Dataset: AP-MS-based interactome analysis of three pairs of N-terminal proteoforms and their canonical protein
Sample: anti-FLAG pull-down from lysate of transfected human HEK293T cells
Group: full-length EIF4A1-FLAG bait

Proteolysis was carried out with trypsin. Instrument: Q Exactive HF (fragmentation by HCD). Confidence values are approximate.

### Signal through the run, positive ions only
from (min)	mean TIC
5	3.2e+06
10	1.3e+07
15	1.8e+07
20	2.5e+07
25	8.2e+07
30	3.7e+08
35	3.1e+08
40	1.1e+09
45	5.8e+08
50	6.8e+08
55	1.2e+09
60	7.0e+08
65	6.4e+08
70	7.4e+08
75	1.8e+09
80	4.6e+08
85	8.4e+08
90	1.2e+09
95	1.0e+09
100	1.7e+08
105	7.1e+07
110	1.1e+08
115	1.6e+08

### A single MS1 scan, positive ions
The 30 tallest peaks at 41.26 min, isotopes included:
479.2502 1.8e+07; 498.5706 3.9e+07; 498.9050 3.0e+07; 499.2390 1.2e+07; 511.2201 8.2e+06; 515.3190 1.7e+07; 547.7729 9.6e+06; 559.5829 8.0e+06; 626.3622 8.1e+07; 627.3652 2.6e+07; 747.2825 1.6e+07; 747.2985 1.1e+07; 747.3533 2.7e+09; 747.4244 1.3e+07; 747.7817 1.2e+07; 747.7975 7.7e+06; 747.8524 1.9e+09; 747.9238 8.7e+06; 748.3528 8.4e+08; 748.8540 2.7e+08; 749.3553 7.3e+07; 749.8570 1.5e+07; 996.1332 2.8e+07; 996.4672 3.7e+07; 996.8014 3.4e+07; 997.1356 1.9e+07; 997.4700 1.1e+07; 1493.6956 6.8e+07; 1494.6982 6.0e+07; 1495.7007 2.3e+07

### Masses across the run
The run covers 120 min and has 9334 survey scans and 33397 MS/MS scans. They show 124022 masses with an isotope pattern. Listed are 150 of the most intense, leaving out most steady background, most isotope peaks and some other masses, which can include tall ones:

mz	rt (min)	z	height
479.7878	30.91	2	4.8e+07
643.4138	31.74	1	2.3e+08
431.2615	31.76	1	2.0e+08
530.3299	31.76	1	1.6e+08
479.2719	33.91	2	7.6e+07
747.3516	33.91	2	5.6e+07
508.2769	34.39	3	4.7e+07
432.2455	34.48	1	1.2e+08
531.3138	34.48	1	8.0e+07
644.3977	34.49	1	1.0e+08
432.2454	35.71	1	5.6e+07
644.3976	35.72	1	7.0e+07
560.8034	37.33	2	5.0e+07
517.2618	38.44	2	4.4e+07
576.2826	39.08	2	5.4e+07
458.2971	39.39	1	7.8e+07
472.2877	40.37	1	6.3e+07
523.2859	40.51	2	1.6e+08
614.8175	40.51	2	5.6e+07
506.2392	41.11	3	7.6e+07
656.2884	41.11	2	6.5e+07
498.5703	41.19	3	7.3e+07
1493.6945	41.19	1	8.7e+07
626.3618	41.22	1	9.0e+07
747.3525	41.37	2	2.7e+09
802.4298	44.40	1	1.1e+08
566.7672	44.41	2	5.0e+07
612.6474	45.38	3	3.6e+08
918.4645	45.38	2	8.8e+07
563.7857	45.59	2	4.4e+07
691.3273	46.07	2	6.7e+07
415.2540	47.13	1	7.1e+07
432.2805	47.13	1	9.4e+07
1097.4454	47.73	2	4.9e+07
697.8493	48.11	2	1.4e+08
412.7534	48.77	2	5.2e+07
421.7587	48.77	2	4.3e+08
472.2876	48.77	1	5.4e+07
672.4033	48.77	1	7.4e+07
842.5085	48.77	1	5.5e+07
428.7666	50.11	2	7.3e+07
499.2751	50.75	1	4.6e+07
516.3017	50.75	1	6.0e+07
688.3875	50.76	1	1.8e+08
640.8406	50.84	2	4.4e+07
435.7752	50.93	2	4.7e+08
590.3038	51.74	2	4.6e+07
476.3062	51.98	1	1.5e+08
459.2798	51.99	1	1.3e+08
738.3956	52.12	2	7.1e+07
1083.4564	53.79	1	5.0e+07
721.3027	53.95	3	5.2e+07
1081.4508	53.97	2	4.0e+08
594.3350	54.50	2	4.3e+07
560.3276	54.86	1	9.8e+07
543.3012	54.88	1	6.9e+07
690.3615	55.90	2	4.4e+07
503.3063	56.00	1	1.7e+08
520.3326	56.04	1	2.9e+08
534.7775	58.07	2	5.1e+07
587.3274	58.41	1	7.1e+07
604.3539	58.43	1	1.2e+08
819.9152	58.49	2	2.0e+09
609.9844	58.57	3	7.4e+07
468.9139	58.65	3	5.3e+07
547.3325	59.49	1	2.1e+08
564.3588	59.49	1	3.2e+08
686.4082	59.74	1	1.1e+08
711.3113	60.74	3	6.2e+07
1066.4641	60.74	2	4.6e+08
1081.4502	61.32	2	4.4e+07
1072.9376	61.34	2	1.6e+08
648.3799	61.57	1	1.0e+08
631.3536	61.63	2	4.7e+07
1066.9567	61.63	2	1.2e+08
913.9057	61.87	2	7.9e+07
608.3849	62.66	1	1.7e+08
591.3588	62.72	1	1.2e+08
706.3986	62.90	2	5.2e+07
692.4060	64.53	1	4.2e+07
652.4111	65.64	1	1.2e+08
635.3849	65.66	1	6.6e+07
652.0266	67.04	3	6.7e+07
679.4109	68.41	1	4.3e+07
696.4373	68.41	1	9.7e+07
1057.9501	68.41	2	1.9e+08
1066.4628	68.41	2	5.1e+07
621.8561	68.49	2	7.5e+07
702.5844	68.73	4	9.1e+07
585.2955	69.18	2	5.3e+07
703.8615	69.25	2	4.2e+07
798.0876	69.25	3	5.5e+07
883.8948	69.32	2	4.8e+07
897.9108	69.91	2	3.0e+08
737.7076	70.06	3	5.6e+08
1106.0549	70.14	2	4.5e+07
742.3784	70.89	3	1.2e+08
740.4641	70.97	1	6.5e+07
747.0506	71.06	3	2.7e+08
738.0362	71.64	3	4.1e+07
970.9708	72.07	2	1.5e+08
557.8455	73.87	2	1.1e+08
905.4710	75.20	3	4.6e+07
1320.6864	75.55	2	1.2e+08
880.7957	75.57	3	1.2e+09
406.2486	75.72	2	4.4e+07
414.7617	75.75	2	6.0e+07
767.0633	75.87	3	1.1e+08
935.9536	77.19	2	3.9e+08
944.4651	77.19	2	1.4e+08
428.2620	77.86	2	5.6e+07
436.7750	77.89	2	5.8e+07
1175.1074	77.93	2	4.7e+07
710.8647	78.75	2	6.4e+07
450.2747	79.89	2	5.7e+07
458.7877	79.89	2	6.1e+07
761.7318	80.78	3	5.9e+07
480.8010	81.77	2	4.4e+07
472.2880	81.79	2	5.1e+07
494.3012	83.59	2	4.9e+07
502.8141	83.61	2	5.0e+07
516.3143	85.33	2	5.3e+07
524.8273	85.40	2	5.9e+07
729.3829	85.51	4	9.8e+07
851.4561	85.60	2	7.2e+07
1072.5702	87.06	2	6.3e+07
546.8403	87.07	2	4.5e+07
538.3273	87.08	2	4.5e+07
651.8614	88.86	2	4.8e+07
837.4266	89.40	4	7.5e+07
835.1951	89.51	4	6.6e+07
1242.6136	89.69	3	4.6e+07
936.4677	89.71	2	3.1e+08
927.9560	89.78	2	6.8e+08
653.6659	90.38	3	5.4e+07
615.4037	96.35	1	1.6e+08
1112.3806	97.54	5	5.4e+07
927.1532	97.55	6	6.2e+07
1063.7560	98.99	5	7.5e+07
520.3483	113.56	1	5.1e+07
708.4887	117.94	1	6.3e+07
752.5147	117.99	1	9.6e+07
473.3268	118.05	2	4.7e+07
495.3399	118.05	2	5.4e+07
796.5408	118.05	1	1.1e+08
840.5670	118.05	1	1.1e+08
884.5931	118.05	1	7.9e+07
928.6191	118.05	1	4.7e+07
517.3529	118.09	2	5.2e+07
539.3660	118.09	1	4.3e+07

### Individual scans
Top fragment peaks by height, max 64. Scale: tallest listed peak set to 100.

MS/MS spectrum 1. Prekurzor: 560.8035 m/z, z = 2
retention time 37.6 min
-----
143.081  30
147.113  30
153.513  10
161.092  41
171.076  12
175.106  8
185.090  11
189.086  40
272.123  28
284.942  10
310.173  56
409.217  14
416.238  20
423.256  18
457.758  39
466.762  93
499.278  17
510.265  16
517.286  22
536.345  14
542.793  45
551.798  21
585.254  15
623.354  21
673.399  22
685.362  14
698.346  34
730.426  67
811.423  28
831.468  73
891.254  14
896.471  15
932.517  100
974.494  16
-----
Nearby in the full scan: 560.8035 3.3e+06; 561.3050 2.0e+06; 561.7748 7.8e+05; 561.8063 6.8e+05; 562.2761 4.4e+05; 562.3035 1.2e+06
Peptide: STTTGHLIYK (0.99)
Source protein: Elongation factor 1-alpha 1 (EEF1A1, P68104) (or a close relative)
Matched peaks: y1 (147.113), a2 (161.092), b2-H2O (171.076), b2 (189.086), b3-H2O (272.123), y2 (310.173), int. TGHL (409.217), y7^2 (416.238), y3 (423.256), y8-H2O^2 (457.758), y8^2 (466.762), y9^2 (517.286), y4 (536.345), precursor-H2O^2 (551.798), b6 (585.254), y5 (673.399), b7 (698.346), y6 (730.426), b8 (811.423), y7 (831.468), y8 (932.517), b9 (974.494)

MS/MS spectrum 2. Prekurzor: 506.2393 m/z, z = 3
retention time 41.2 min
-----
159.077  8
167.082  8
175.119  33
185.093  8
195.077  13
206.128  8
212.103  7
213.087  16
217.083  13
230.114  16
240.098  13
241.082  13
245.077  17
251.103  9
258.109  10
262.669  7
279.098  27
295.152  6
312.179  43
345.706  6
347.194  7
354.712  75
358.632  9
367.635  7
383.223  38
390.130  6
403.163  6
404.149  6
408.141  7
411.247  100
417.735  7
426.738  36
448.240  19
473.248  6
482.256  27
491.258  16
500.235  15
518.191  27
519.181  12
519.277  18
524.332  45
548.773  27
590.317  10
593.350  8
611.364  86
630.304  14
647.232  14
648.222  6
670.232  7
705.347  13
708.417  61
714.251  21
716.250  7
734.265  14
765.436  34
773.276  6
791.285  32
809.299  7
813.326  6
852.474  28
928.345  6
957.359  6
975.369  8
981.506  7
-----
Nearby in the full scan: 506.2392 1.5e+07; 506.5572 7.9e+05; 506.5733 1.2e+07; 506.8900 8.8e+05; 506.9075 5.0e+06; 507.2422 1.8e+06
Peptide: QEYDESGPSIVHR (0.99)
Source protein: Actin, cytoplasmic 2 (ACTG1, P63261) (or a close relative)
Matched peaks: int. PS-H2O (167.082), y1 (175.119), int. PS (185.093), y3^2 (206.128), int. ES (217.083), a2 (230.114), b2-H2O (240.098), b2-NH3 (241.082), int. DE (245.077), int. YD-CO (251.103), b2 (258.109), y4^2 (262.669), int. YD (279.098), y2-NH3 (295.152), y2 (312.179), y6-H2O^2 (345.706), y6^2 (354.712), y7^2 (383.223), int. EYD-H2O (390.130), b3-H2O (403.163), b3-NH3 (404.149), int. EYD (408.141), y3 (411.247), y8-H2O^2 (417.735), y8^2 (426.738), y9-H2O^2 (482.256), y9^2 (491.258), precursor-H2O^3 (500.235), b4-H2O (518.191), y4 (524.332), y10^2 (548.773), y5-H2O (593.350), y5 (611.364), y11^2 (630.304), b5-H2O (647.232), b5-NH3 (648.222), y6 (708.417), b6-H2O (734.265), y7 (765.436), b7-H2O (791.285), b7 (809.299), y8 (852.474), b9-H2O (975.369), y9 (981.506)

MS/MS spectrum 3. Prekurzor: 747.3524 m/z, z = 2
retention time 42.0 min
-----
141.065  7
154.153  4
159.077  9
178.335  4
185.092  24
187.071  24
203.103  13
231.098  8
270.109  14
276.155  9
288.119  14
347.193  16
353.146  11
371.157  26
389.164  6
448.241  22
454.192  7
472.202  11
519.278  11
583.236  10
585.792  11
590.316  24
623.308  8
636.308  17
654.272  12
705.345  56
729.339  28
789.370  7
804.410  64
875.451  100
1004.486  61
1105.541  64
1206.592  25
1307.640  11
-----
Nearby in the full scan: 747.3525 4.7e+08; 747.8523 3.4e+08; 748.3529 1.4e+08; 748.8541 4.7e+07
Peptide: GETTTEAVDAATAEK (0.99)
Source protein: Immunoglobulin G-binding protein G (spg, P06654, Streptococcus sp.), a common contaminant
Matched peaks: a2 (159.077), int. TT-H2O (185.092), b2 (187.071), int. TT (203.103), int. ET (231.098), b3-H2O (270.109), y2 (276.155), b3 (288.119), y3 (347.193), b4-H2O (371.157), b4 (389.164), y4 (448.241), b5-H2O (472.202), y5 (519.278), y6 (590.316), y7 (705.345), b8 (789.370), y8 (804.410), y9 (875.451), y10 (1004.486), y11 (1105.541), y12 (1206.592), y13 (1307.640)

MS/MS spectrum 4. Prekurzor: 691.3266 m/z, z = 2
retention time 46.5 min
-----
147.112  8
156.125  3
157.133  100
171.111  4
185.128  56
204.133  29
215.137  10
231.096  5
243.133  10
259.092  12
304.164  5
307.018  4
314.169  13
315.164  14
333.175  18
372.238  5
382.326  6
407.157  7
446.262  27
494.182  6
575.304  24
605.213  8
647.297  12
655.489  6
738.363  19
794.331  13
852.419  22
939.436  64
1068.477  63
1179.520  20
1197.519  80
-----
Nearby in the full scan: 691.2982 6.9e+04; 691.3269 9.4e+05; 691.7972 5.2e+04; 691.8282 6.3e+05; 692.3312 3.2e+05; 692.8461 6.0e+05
Peptide: ALEESNYELEGK (0.99)
Source protein: Keratin, type I cytoskeletal 10 (KRT10, P13645) (or a close relative), a common contaminant
Matched peaks: y1 (147.112), a2 (157.133), b2 (185.128), y2 (204.133), int. LE-CO (215.137), int. EE-CO (231.096), int. LE (243.133), int. EE (259.092), b3 (314.169), y3-H2O (315.164), y3 (333.175), int. NYE (407.157), y4 (446.262), int. ESNY (494.182), y5 (575.304), y11-NH3^2 (647.297), y6 (738.363), y8 (939.436), y9 (1068.477), y10-H2O (1179.520), y10 (1197.519)

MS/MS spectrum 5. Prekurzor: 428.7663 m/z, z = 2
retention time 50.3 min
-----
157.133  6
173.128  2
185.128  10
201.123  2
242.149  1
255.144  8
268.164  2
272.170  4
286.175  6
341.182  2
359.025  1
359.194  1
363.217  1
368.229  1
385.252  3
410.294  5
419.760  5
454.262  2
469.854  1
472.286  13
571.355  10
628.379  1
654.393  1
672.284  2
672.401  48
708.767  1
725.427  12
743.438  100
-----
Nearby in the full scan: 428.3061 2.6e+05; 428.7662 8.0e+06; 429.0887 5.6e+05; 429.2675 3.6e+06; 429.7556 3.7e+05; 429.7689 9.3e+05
Peptide: VTIASLPR (0.95)
Source protein: Inositol 1,4,5-triphosphate receptor associated 2 (IRAG2, Q12912)
Matched peaks: a2 (173.128), b2 (201.123), y2-NH3 (255.144), y2 (272.170), y3-NH3 (368.229), b4 (385.252), precursor-H2O^2 (419.760), b5-H2O (454.262), b5 (472.286)

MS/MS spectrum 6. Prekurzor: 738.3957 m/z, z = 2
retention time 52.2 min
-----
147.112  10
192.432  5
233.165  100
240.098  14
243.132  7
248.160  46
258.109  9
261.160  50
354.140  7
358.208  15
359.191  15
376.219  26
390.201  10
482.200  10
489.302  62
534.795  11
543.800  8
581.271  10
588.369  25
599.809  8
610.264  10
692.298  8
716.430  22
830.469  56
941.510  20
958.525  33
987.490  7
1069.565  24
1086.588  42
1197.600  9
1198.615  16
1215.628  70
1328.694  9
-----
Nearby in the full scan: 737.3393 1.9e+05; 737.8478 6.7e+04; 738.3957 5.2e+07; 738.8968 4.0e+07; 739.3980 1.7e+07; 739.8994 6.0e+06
Peptide: FLEQQNQVLQTK (0.99)
Source protein: Keratin, type II cytoskeletal 1 (KRT1, P04264) (or a close relative), a common contaminant
Matched peaks: y1 (147.112), a2 (233.165), int. EQ-H2O (240.098), int. LE (243.132), y2 (248.160), int. EQ (258.109), b2 (261.160), y3-H2O (358.208), y3-NH3 (359.191), y3 (376.219), b3 (390.201), y4 (489.302), y9-H2O^2 (534.795), y9^2 (543.800), y5 (588.369), y10-NH3^2 (599.809), y6 (716.430), y7 (830.469), y8-NH3 (941.510), y8 (958.525), b8 (987.490), y9-NH3 (1069.565), y9 (1086.588), y10-NH3 (1198.615), y10 (1215.628)

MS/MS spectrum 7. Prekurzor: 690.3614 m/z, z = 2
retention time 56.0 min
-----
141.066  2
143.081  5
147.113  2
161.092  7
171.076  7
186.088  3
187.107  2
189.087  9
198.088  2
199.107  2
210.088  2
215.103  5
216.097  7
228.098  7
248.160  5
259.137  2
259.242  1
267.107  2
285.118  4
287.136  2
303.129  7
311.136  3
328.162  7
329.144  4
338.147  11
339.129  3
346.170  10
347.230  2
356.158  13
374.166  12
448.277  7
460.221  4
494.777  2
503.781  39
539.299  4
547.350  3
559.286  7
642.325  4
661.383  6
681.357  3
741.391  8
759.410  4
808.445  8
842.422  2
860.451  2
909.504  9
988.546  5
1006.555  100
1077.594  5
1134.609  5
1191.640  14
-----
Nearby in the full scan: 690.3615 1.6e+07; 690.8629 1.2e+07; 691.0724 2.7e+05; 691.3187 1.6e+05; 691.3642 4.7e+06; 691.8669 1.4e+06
Peptide: STGGAPTFNVTVTK (0.99)
Source protein: Profilin-1 (PFN1, P07737)
Matched peaks: y1 (147.113), a2 (161.092), b2-H2O (171.076), int. GGA (186.088), b2 (189.087), int. TGG-H2O (198.088), int. PT (199.107), int. TGG (216.097), b3-H2O (228.098), y2 (248.160), b4-H2O (285.118), int. TGGA (287.136), b4 (303.129), a5 (346.170), y3 (347.230), b5-H2O (356.158), b5 (374.166), y4 (448.277), int. PTFN (460.221), y9-H2O^2 (494.777), y9^2 (503.781), y10^2 (539.299), y5 (547.350), int. PTFNV (559.286), y6 (661.383), precursor-H2O^2 (681.357), y8 (909.504), y9-H2O (988.546), y9 (1006.555), y10 (1077.594), y11 (1134.609), y12 (1191.640)

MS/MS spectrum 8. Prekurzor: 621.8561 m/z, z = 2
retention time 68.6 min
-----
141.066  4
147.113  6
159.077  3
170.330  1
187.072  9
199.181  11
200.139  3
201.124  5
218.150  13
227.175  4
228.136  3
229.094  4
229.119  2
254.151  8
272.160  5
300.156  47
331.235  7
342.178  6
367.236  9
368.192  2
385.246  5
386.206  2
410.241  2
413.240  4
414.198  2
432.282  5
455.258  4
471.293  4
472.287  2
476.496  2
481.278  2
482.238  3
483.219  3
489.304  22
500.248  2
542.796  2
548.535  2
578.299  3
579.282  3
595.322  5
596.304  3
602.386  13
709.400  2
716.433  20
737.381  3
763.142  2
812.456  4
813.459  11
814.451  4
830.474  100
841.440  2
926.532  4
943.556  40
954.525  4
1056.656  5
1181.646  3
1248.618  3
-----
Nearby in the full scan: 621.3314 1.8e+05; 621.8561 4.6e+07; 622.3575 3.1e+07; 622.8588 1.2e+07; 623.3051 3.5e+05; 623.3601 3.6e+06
Peptide: ADLINNLGTIAK (0.99)
Source protein: Heat shock protein HSP 90-alpha (HSP90AA1, P07900) (or a close relative)
Matched peaks: y1 (147.113), a2 (159.077), b2 (187.072), int. LI-CO (199.181), y2-H2O (200.139), y2-NH3 (201.124), y2 (218.150), int. LI (227.175), int. IN (228.136), int. NN (229.094), int. DL (229.119), a3 (272.160), b3 (300.156), y3 (331.235), int. INN (342.178), a4 (385.246), int. NLGT (386.206), b4 (413.240), y4 (432.282), y5-H2O (471.293), y9^2 (472.287), y5 (489.304), y6 (602.386), y7 (716.433), b7-NH3 (737.381), y8 (830.474), y9-NH3 (926.532), y9 (943.556)

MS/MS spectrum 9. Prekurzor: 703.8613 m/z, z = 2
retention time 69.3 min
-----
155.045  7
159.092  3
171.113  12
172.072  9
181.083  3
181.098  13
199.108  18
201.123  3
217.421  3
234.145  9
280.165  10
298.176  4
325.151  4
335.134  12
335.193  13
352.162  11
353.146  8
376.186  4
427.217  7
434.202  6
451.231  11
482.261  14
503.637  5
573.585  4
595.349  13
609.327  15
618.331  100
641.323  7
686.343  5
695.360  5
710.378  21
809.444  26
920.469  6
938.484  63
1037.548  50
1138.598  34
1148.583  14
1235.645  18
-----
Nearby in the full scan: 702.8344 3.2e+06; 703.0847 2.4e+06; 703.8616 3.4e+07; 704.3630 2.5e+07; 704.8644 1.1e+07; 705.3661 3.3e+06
Peptide: GNPTVEVDLFTSK (0.99)
Source protein: Alpha-enolase (ENO1, P06733)
Matched peaks: b2-NH3 (155.045), int. PT-CO (171.113), b2 (172.072), int. PT-H2O (181.098), int. PT (199.108), int. TV (201.123), y2 (234.145), int. PTV-H2O (280.165), int. PTV (298.176), y3 (335.193), b4-H2O (352.162), b4-NH3 (353.146), int. DLF (376.186), int. PTVE (427.217), b5-H2O (451.231), y4 (482.261), y5 (595.349), y11-H2O^2 (609.327), y11^2 (618.331), precursor-NH3^2 (695.360), y6 (710.378), y7 (809.444), y8-H2O (920.469), y8 (938.484), y9 (1037.548), y10 (1138.598), y11 (1235.645)

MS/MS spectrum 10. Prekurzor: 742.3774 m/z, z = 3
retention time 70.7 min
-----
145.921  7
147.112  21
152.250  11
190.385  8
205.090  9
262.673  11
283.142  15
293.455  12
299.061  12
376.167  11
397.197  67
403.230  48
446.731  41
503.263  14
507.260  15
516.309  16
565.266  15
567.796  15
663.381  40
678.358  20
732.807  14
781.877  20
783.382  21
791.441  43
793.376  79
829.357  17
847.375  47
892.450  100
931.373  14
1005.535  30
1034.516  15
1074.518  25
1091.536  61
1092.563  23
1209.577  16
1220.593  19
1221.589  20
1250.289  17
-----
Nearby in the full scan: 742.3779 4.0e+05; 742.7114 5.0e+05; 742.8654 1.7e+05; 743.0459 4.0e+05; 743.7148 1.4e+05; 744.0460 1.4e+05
Peptide: LGEHNIEVLEGNEQFINAAK (0.99)
Source protein: Serine protease 1 (PRSS1, P07477) (or a close relative)
Matched peaks: y1 (147.112), b7^2 (397.197), y4 (403.230), b8^2 (446.731), b9^2 (503.263), y5 (516.309), b10^2 (567.796), y6 (663.381), b14^2 (781.877), y7 (791.441), b7 (793.376), b8 (892.450), b9 (1005.535), y9 (1034.516), y10-NH3 (1074.518), y10 (1091.536), y11 (1220.593), y11 iso1 (1221.589)

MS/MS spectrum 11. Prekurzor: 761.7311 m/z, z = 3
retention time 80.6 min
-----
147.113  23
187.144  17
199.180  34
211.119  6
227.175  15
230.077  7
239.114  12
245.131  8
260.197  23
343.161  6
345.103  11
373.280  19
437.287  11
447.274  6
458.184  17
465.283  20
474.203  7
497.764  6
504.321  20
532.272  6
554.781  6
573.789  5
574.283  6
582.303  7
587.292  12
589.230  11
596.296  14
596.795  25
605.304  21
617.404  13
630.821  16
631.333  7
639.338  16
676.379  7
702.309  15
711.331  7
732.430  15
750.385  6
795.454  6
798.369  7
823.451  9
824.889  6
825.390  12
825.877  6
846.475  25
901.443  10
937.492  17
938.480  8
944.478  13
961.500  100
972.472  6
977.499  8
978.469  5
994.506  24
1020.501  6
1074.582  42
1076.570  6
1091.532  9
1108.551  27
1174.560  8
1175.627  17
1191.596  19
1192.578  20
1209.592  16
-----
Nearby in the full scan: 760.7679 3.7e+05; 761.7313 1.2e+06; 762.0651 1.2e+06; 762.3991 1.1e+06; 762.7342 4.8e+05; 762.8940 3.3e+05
Peptide: IITHPNFNGNTLDNDIMLIK (0.99)
Source protein: Trypsin (P00761, Sus scrofa), a common contaminant
Matched peaks: y1 (147.113), y3^2 (187.144), a2 (199.180), int. TH-CO (211.119), b2 (227.175), int. DN (230.077), int. TH (239.114), int. IM (245.131), y2 (260.197), int. LDN (343.161), int. DND (345.103), y3 (373.280), a4 (437.287), b4-H2O (447.274), int. LDND (458.184), b4 (465.283), int. NDIM (474.203), b9^2 (497.764), y4 (504.321), b10^2 (554.781), b11-H2O^2 (596.296), b11-NH3^2 (596.795), b11^2 (605.304), y5 (617.404), b6 (676.379), y6 (732.430), a7 (795.454), b7 (823.451), b15-H2O^2 (824.889), b15-NH3^2 (825.390), y7 (846.475), y16-NH3^2 (901.443), b8 (937.492), y8-NH3 (944.478), y8 (961.500), b9 (994.506), y18-NH3^2 (1020.501), y9 (1074.582), b10-NH3 (1091.532), b10 (1108.551), y10 (1175.627), b11-H2O (1191.596), b11-NH3 (1192.578), b11 (1209.592)

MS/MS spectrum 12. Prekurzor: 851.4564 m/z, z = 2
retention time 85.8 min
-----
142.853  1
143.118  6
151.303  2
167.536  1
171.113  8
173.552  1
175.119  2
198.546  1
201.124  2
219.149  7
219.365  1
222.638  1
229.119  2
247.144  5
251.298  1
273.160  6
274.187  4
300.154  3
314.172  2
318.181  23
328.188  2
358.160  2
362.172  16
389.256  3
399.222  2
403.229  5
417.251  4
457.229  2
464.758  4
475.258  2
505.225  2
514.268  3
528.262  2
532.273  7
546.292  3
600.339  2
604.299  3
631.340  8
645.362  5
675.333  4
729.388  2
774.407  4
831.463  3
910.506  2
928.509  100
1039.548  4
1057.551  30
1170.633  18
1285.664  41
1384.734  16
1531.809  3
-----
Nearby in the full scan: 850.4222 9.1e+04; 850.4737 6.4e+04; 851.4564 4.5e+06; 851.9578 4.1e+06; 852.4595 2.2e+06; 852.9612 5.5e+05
Peptide: AVFVDLEPTVIDEVR (0.99)
Source protein: Tubulin alpha-1B chain (TUBA1B, P68363) (or a close relative)
Matched peaks: a2 (143.118), b2 (171.113), y1 (175.119), int. TV (201.124), int. VF-CO (219.149), int. DL (229.119), int. VF (247.144), y2 (274.187), b3 (318.181), int. VDL (328.188), int. DLE (358.160), int. FVD (362.172), a4 (389.256), y3 (403.229), b4 (417.251), int. VDLE (457.229), y8^2 (464.758), int. FVDL (475.258), b5-H2O (514.268), b5 (532.273), y5 (631.340), b6 (645.362), b7 (774.407), y7 (831.463), y8-H2O (910.506), y8 (928.509), y9-H2O (1039.548), y9 (1057.551), y10 (1170.633), y11 (1285.664), y12 (1384.734), y13 (1531.809)

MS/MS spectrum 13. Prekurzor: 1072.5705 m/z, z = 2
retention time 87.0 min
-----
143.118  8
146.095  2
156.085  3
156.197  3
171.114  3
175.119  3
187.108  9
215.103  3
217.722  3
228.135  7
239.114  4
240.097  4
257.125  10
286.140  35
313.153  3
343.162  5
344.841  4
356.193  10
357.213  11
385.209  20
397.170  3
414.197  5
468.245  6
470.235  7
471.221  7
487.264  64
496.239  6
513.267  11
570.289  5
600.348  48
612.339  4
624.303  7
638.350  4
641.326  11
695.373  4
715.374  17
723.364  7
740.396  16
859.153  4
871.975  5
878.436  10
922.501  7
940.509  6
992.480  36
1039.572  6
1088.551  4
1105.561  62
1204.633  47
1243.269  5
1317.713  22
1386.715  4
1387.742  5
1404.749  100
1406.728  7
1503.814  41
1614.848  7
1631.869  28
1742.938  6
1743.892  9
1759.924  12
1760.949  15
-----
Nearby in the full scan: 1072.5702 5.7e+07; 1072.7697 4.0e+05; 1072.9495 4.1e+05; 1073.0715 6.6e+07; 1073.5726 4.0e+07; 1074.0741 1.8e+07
Peptide: GIDVQQVSLVINYDLPTNR (0.99)
Source protein: Eukaryotic initiation factor 4A-I (EIF4A1, P60842) (or a close relative)
Matched peaks: a2 (143.118), b2 (171.114), y1 (175.119), int. VS (187.108), int. DV (215.103), int. VQ (228.135), int. QQ (257.125), b3 (286.140), int. PTN (313.153), int. DVQ (343.162), int. VQQ (356.193), a4 (357.213), b4 (385.209), y4-NH3 (470.235), int. DVQQ (471.221), y4 (487.264), b5-NH3 (496.239), b5 (513.267), y5 (600.348), b6-NH3 (624.303), b6 (641.326), y6 (715.374), b7-NH3 (723.364), b7 (740.396), y7 (878.436), b9-H2O (922.501), b9 (940.509), y8 (992.480), b10 (1039.572), y9 (1105.561), y10 (1204.633), y11 (1317.713), y12 (1404.749), y13 (1503.814), y14-NH3 (1614.848), y14 (1631.869), y15 (1759.924)

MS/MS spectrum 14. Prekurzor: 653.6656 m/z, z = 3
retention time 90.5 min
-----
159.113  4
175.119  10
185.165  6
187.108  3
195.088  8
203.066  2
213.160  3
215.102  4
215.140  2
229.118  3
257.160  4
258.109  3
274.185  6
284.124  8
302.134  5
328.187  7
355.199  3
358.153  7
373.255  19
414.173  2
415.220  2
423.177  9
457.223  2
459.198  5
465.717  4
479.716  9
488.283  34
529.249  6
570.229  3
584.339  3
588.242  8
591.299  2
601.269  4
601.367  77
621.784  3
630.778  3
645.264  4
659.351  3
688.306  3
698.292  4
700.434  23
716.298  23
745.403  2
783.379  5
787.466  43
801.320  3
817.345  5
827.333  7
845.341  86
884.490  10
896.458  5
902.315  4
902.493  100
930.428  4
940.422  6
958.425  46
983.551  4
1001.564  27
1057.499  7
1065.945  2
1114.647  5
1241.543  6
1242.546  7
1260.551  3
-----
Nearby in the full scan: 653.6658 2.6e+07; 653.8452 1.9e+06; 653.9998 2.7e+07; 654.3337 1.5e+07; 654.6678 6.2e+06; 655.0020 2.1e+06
Peptide: GHYTEGAELVDSVLDVVR (0.99)
Source protein: Tubulin beta chain (TUBB, P07437) (or a close relative)
Matched peaks: int. SV-CO (159.113), y1 (175.119), int. LV-CO (185.165), int. SV (187.108), b2 (195.088), int. DS (203.066), int. LV (213.160), int. VD (215.102), int. LD (229.118), y2-NH3 (257.160), int. EGA (258.109), y2 (274.185), int. VDS-H2O (284.124), int. VDS (302.134), int. LVD (328.187), b3 (358.153), y3 (373.255), b8-H2O^2 (414.173), int. LVDS (415.220), b8^2 (423.177), b4 (459.198), b9^2 (479.716), y4 (488.283), b10^2 (529.249), b5-H2O (570.229), y5-NH3 (584.339), b5 (588.242), y5 (601.367), b6 (645.264), a7 (688.306), b7-H2O (698.292), y6 (700.434), b7 (716.298), y7 (787.466), a8 (817.345), b8-H2O (827.333), b8 (845.341), y8-H2O (884.490), y8 (902.493), a9 (930.428), b9-H2O (940.422), b9 (958.425), y9-H2O (983.551), y9 (1001.564), b10 (1057.499), y10 (1114.647), b12-H2O (1241.543), b12-H2O iso1 (1242.546)

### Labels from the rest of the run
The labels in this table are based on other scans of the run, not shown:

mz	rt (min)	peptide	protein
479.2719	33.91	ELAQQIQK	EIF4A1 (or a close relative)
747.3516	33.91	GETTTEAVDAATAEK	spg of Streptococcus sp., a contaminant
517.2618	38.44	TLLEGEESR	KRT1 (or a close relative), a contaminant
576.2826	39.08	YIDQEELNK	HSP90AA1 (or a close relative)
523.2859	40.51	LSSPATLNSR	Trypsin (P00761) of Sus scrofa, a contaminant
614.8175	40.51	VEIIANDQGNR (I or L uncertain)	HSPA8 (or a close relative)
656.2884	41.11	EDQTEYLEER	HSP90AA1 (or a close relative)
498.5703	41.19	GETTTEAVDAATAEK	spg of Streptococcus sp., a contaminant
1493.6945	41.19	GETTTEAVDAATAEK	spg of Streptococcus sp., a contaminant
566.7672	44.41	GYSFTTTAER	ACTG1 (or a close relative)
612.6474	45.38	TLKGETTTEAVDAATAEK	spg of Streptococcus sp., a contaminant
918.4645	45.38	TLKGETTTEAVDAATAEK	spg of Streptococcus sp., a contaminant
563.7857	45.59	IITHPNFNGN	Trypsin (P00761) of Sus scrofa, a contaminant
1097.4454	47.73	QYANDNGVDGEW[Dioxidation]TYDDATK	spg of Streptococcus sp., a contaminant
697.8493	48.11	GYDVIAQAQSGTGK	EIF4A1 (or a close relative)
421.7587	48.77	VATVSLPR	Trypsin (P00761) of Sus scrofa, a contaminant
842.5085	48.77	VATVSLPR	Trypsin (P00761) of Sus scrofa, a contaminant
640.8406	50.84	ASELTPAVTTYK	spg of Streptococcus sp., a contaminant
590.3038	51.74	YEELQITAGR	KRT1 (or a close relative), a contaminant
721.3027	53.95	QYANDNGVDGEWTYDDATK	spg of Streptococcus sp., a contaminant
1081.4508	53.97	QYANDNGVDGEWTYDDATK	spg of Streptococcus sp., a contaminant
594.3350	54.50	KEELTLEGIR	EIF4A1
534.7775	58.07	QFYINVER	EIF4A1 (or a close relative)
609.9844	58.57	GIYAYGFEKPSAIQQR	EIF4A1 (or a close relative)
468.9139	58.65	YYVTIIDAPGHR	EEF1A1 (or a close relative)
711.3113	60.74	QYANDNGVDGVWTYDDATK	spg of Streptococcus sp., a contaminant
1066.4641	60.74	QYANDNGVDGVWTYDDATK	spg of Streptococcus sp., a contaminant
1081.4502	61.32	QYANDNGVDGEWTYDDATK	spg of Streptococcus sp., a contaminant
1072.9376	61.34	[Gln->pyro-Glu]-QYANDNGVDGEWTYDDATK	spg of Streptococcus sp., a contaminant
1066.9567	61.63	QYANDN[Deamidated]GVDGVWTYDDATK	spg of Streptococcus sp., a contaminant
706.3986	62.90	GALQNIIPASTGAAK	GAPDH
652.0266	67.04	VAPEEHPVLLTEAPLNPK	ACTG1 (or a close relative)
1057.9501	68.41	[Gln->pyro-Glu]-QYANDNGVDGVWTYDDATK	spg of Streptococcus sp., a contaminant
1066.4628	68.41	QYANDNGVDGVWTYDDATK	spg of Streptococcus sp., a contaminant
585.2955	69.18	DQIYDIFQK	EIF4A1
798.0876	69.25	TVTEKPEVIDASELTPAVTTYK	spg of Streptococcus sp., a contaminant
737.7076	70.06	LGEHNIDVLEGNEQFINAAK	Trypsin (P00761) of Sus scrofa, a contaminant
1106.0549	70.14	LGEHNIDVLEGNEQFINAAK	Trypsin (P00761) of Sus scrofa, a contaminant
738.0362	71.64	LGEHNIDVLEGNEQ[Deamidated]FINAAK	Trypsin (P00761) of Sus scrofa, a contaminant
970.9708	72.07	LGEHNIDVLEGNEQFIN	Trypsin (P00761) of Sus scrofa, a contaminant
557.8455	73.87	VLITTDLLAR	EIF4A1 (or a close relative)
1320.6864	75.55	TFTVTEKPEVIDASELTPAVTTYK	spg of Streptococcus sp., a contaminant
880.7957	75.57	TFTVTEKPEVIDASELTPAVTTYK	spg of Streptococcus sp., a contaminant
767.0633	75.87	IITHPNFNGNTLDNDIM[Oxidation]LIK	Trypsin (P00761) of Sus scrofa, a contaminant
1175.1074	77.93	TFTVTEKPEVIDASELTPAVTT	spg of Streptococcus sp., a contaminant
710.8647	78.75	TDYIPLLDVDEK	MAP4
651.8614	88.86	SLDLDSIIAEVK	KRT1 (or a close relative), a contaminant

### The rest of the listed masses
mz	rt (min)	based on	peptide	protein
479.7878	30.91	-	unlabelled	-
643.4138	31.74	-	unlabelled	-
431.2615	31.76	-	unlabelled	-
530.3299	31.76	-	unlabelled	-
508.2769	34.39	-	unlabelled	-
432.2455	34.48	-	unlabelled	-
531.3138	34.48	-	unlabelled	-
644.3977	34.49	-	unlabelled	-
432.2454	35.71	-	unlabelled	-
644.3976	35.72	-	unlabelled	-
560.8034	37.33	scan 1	STTTGHLIYK	EEF1A1 (or a close relative)
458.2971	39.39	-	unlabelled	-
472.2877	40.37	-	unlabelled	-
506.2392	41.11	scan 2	QEYDESGPSIVHR	ACTG1 (or a close relative)
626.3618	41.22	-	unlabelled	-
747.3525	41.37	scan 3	GETTTEAVDAATAEK	spg of Streptococcus sp., a contaminant
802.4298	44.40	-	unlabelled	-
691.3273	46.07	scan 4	ALEESNYELEGK	KRT10 (or a close relative), a contaminant
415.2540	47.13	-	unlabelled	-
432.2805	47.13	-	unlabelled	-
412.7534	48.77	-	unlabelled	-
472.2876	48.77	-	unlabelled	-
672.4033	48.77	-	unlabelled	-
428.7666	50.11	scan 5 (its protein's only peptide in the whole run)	VTIASLPR	IRAG2 (rests on one peptide)
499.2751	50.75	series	probably a PEG-type polymer or detergent, one of a series with steps of C2H4O	-
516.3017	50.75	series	probably a PEG-type polymer or detergent, one of a series with steps of C2H4O	-
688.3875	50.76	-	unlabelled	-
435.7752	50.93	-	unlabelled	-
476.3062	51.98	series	probably a PEG-type polymer or detergent, one of a series with steps of C2H4O	-
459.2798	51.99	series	probably a PEG-type polymer or detergent, one of a series with steps of C2H4O	-
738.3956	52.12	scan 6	FLEQQNQVLQTK	KRT1 (or a close relative), a contaminant
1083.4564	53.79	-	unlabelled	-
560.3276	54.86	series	probably a PEG-type polymer or detergent, one of a series with steps of C2H4O	-
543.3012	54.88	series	probably a PEG-type polymer or detergent, one of a series with steps of C2H4O	-
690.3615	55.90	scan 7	STGGAPTFNVTVTK	PFN1
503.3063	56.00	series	probably a PEG-type polymer or detergent, one of a series with steps of C2H4O	-
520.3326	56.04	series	probably a PEG-type polymer or detergent, one of a series with steps of C2H4O	-
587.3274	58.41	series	probably a PEG-type polymer or detergent, one of a series with steps of C2H4O	-
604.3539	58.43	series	probably a PEG-type polymer or detergent, one of a series with steps of C2H4O	-
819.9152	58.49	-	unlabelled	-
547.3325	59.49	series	probably a PEG-type polymer or detergent, one of a series with steps of C2H4O	-
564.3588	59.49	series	probably a PEG-type polymer or detergent, one of a series with steps of C2H4O	-
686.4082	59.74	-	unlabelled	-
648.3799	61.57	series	probably a PEG-type polymer or detergent, one of a series with steps of C2H4O	-
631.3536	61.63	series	probably a PEG-type polymer or detergent, one of a series with steps of C2H4O	-
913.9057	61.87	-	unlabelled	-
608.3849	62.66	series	probably a PEG-type polymer or detergent, one of a series with steps of C2H4O	-
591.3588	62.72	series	probably a PEG-type polymer or detergent, one of a series with steps of C2H4O	-
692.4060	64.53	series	probably a PEG-type polymer or detergent, one of a series with steps of C2H4O	-
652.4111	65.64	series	probably a PEG-type polymer or detergent, one of a series with steps of C2H4O	-
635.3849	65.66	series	probably a PEG-type polymer or detergent, one of a series with steps of C2H4O	-
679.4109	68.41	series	probably a PEG-type polymer or detergent, one of a series with steps of C2H4O	-
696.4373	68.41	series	probably a PEG-type polymer or detergent, one of a series with steps of C2H4O	-
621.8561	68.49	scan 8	ADLINNLGTIAK	HSP90AA1 (or a close relative)
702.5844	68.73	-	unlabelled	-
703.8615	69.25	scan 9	GNPTVEVDLFTSK	ENO1
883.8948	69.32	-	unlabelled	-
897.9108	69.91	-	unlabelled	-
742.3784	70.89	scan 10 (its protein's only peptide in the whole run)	LGEHNIEVLEGNEQFINAAK	PRSS1 (or a close relative) (rests on one peptide)
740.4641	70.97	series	probably a PEG-type polymer or detergent, one of a series with steps of C2H4O	-
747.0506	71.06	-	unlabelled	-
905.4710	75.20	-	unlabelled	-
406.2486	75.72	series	probably a PEG-type polymer or detergent, one of a series with steps of C2H4O	-
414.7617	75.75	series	probably a PEG-type polymer or detergent, one of a series with steps of C2H4O	-
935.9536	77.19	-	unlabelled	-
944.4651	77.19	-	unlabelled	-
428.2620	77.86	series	probably a PEG-type polymer or detergent, one of a series with steps of C2H4O	-
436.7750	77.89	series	probably a PEG-type polymer or detergent, one of a series with steps of C2H4O	-
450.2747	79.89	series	probably a PEG-type polymer or detergent, one of a series with steps of C2H4O	-
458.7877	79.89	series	probably a PEG-type polymer or detergent, one of a series with steps of C2H4O	-
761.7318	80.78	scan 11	IITHPNFNGNTLDNDIMLIK	Trypsin (P00761) of Sus scrofa, a contaminant
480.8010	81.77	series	probably a PEG-type polymer or detergent, one of a series with steps of C2H4O	-
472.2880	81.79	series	probably a PEG-type polymer or detergent, one of a series with steps of C2H4O	-
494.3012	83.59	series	probably a PEG-type polymer or detergent, one of a series with steps of C2H4O	-
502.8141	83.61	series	probably a PEG-type polymer or detergent, one of a series with steps of C2H4O	-
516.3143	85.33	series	probably a PEG-type polymer or detergent, one of a series with steps of C2H4O	-
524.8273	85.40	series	probably a PEG-type polymer or detergent, one of a series with steps of C2H4O	-
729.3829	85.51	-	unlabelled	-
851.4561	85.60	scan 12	AVFVDLEPTVIDEVR	TUBA1B (or a close relative)
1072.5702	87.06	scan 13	GIDVQQVSLVINYDLPTNR	EIF4A1 (or a close relative)
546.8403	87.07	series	probably a PEG-type polymer or detergent, one of a series with steps of C2H4O	-
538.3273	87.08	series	probably a PEG-type polymer or detergent, one of a series with steps of C2H4O	-
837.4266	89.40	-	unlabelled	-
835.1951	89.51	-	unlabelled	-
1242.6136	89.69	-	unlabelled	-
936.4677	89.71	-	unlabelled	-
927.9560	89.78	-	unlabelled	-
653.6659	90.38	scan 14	GHYTEGAELVDSVLDVVR	TUBB (or a close relative)
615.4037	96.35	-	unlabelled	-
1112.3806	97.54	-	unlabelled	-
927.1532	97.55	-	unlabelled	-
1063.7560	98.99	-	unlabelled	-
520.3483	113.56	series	probably a PEG-type polymer or detergent, one of a series with steps of C2H4O	-
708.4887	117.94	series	probably a PEG-type polymer or detergent, one of a series with steps of C2H4O	-
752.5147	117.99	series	probably a PEG-type polymer or detergent, one of a series with steps of C2H4O	-
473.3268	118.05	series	probably a PEG-type polymer or detergent, one of a series with steps of C2H4O	-
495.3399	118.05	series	probably a PEG-type polymer or detergent, one of a series with steps of C2H4O	-
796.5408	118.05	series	probably a PEG-type polymer or detergent, one of a series with steps of C2H4O	-
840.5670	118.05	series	probably a PEG-type polymer or detergent, one of a series with steps of C2H4O	-
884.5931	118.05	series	probably a PEG-type polymer or detergent, one of a series with steps of C2H4O	-
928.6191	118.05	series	probably a PEG-type polymer or detergent, one of a series with steps of C2H4O	-
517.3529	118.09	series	probably a PEG-type polymer or detergent, one of a series with steps of C2H4O	-
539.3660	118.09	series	probably a PEG-type polymer or detergent, one of a series with steps of C2H4O	-

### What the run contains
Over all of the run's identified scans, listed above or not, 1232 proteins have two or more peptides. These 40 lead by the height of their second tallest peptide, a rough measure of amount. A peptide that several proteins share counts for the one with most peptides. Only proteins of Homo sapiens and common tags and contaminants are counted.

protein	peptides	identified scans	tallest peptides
Immunoglobulin G-binding protein G (spg, P06654, Streptococcus sp.), a common contaminant	61	583	2.7e+09 1.2e+09 4.6e+08
Trypsin (P00761, Sus scrofa), a common contaminant	36	185	5.6e+08 4.3e+08 1.6e+08
Eukaryotic initiation factor 4A-I (EIF4A1, P60842)	46	575	1.4e+08 1.1e+08 7.6e+07
Heat shock protein HSP 90-alpha (HSP90AA1, P07900)	44	195	7.5e+07 7.5e+07 6.5e+07
Elongation factor 1-alpha 1 (EEF1A1, P68104) (or a close relative)	22	137	8.4e+07 6.9e+07 5.3e+07
Actin, cytoplasmic 2 (ACTG1, P63261) (or a close relative)	25	205	7.6e+07 6.7e+07 6.7e+07
Tubulin alpha-1B chain (TUBA1B, P68363) (or a close relative)	25	106	7.2e+07 6.5e+07 3.4e+07
Keratin, type II cytoskeletal 1 (KRT1, P04264), a common contaminant	44	176	7.1e+07 4.8e+07 4.6e+07
Heat shock cognate 71 kDa protein (HSPA8, P11142)	36	139	5.6e+07 4.2e+07 4.0e+07
Alpha-enolase (ENO1, P06733)	29	138	4.4e+07 4.2e+07 3.8e+07
Keratin, type I cytoskeletal 10 (KRT10, P13645), a common contaminant	36	173	6.7e+07 4.1e+07 3.8e+07
Glyceraldehyde-3-phosphate dehydrogenase (GAPDH, P04406)	24	111	5.2e+07 3.6e+07 2.2e+07
Heat shock protein HSP 90-beta (HSP90AB1, P08238)	22	67	3.2e+07 3.1e+07 2.1e+07
Peptidyl-prolyl cis-trans isomerase A (PPIA, P62937)	11	49	3.4e+07 3.1e+07 2.0e+07
Tubulin beta chain (TUBB, P07437)	24	143	5.4e+07 3.0e+07 2.6e+07
Prothymosin alpha (PTMA, P06454)	3	14	6.3e+07 3.0e+07 2.0e+06
Keratin, type II cytoskeletal 2 epidermal (KRT2, P35908), a common contaminant	35	98	2.9e+07 2.9e+07 2.7e+07
Profilin-1 (PFN1, P07737)	9	42	4.4e+07 2.7e+07 1.8e+07
Heat shock 70 kDa protein 1A (HSPA1A, P0DMV8)	32	116	2.9e+07 2.6e+07 2.5e+07
14-3-3 protein epsilon (YWHAE, P62258)	18	117	3.7e+07 2.5e+07 1.8e+07
Creatine kinase B-type (CKB, P12277)	19	106	3.1e+07 2.4e+07 2.4e+07
Alpha-2-HS-glycoprotein (AHSG, P12763, Bos taurus), a common contaminant	9	28	3.6e+07 2.4e+07 2.2e+07
Pyruvate kinase PKM (PKM, P14618)	27	93	2.5e+07 2.3e+07 2.0e+07
60 kDa heat shock protein, mitochondrial (HSPD1, P10809)	32	123	2.5e+07 2.2e+07 2.1e+07
Cofilin-1 (CFL1, P23528)	9	27	3.0e+07 2.2e+07 2.0e+07
Fructose-bisphosphate aldolase A (ALDOA, P04075)	23	66	2.7e+07 2.0e+07 2.0e+07
Peroxiredoxin-1 (PRDX1, Q06830)	15	43	2.3e+07 1.9e+07 1.0e+07
L-lactate dehydrogenase B chain (LDHB, P07195)	16	40	2.1e+07 1.7e+07 1.6e+07
14-3-3 protein zeta/delta (YWHAZ, P63104)	13	49	2.3e+07 1.5e+07 1.2e+07
Elongation factor 2 (EEF2, P13639)	38	114	1.4e+07 1.4e+07 1.2e+07
Nucleolin (NCL, P19338)	27	66	1.6e+07 1.4e+07 1.2e+07
D-3-phosphoglycerate dehydrogenase (PHGDH, O43175)	17	40	1.6e+07 1.4e+07 9.5e+06
GTP-binding nuclear protein Ran (RAN, P62826)	12	30	2.6e+07 1.4e+07 1.1e+07
L-lactate dehydrogenase A chain (LDHA, P00338)	18	44	1.7e+07 1.3e+07 1.3e+07
Malate dehydrogenase, mitochondrial (MDH2, P40926)	11	30	1.3e+07 1.3e+07 9.6e+06
Protein SET (SET, Q01105)	12	26	1.6e+07 1.3e+07 1.2e+07
Thioredoxin (TXN, P10599)	6	13	3.4e+07 1.3e+07 2.5e+06
Eukaryotic translation initiation factor 5A-1 (EIF5A, P63241)	14	58	1.2e+07 1.1e+07 1.0e+07
Heterogeneous nuclear ribonucleoprotein K (HNRNPK, P61978)	14	53	1.8e+07 1.1e+07 9.7e+06
Phosphoglycerate kinase 1 (PGK1, P00558)	20	52	1.2e+07 1.1e+07 7.3e+06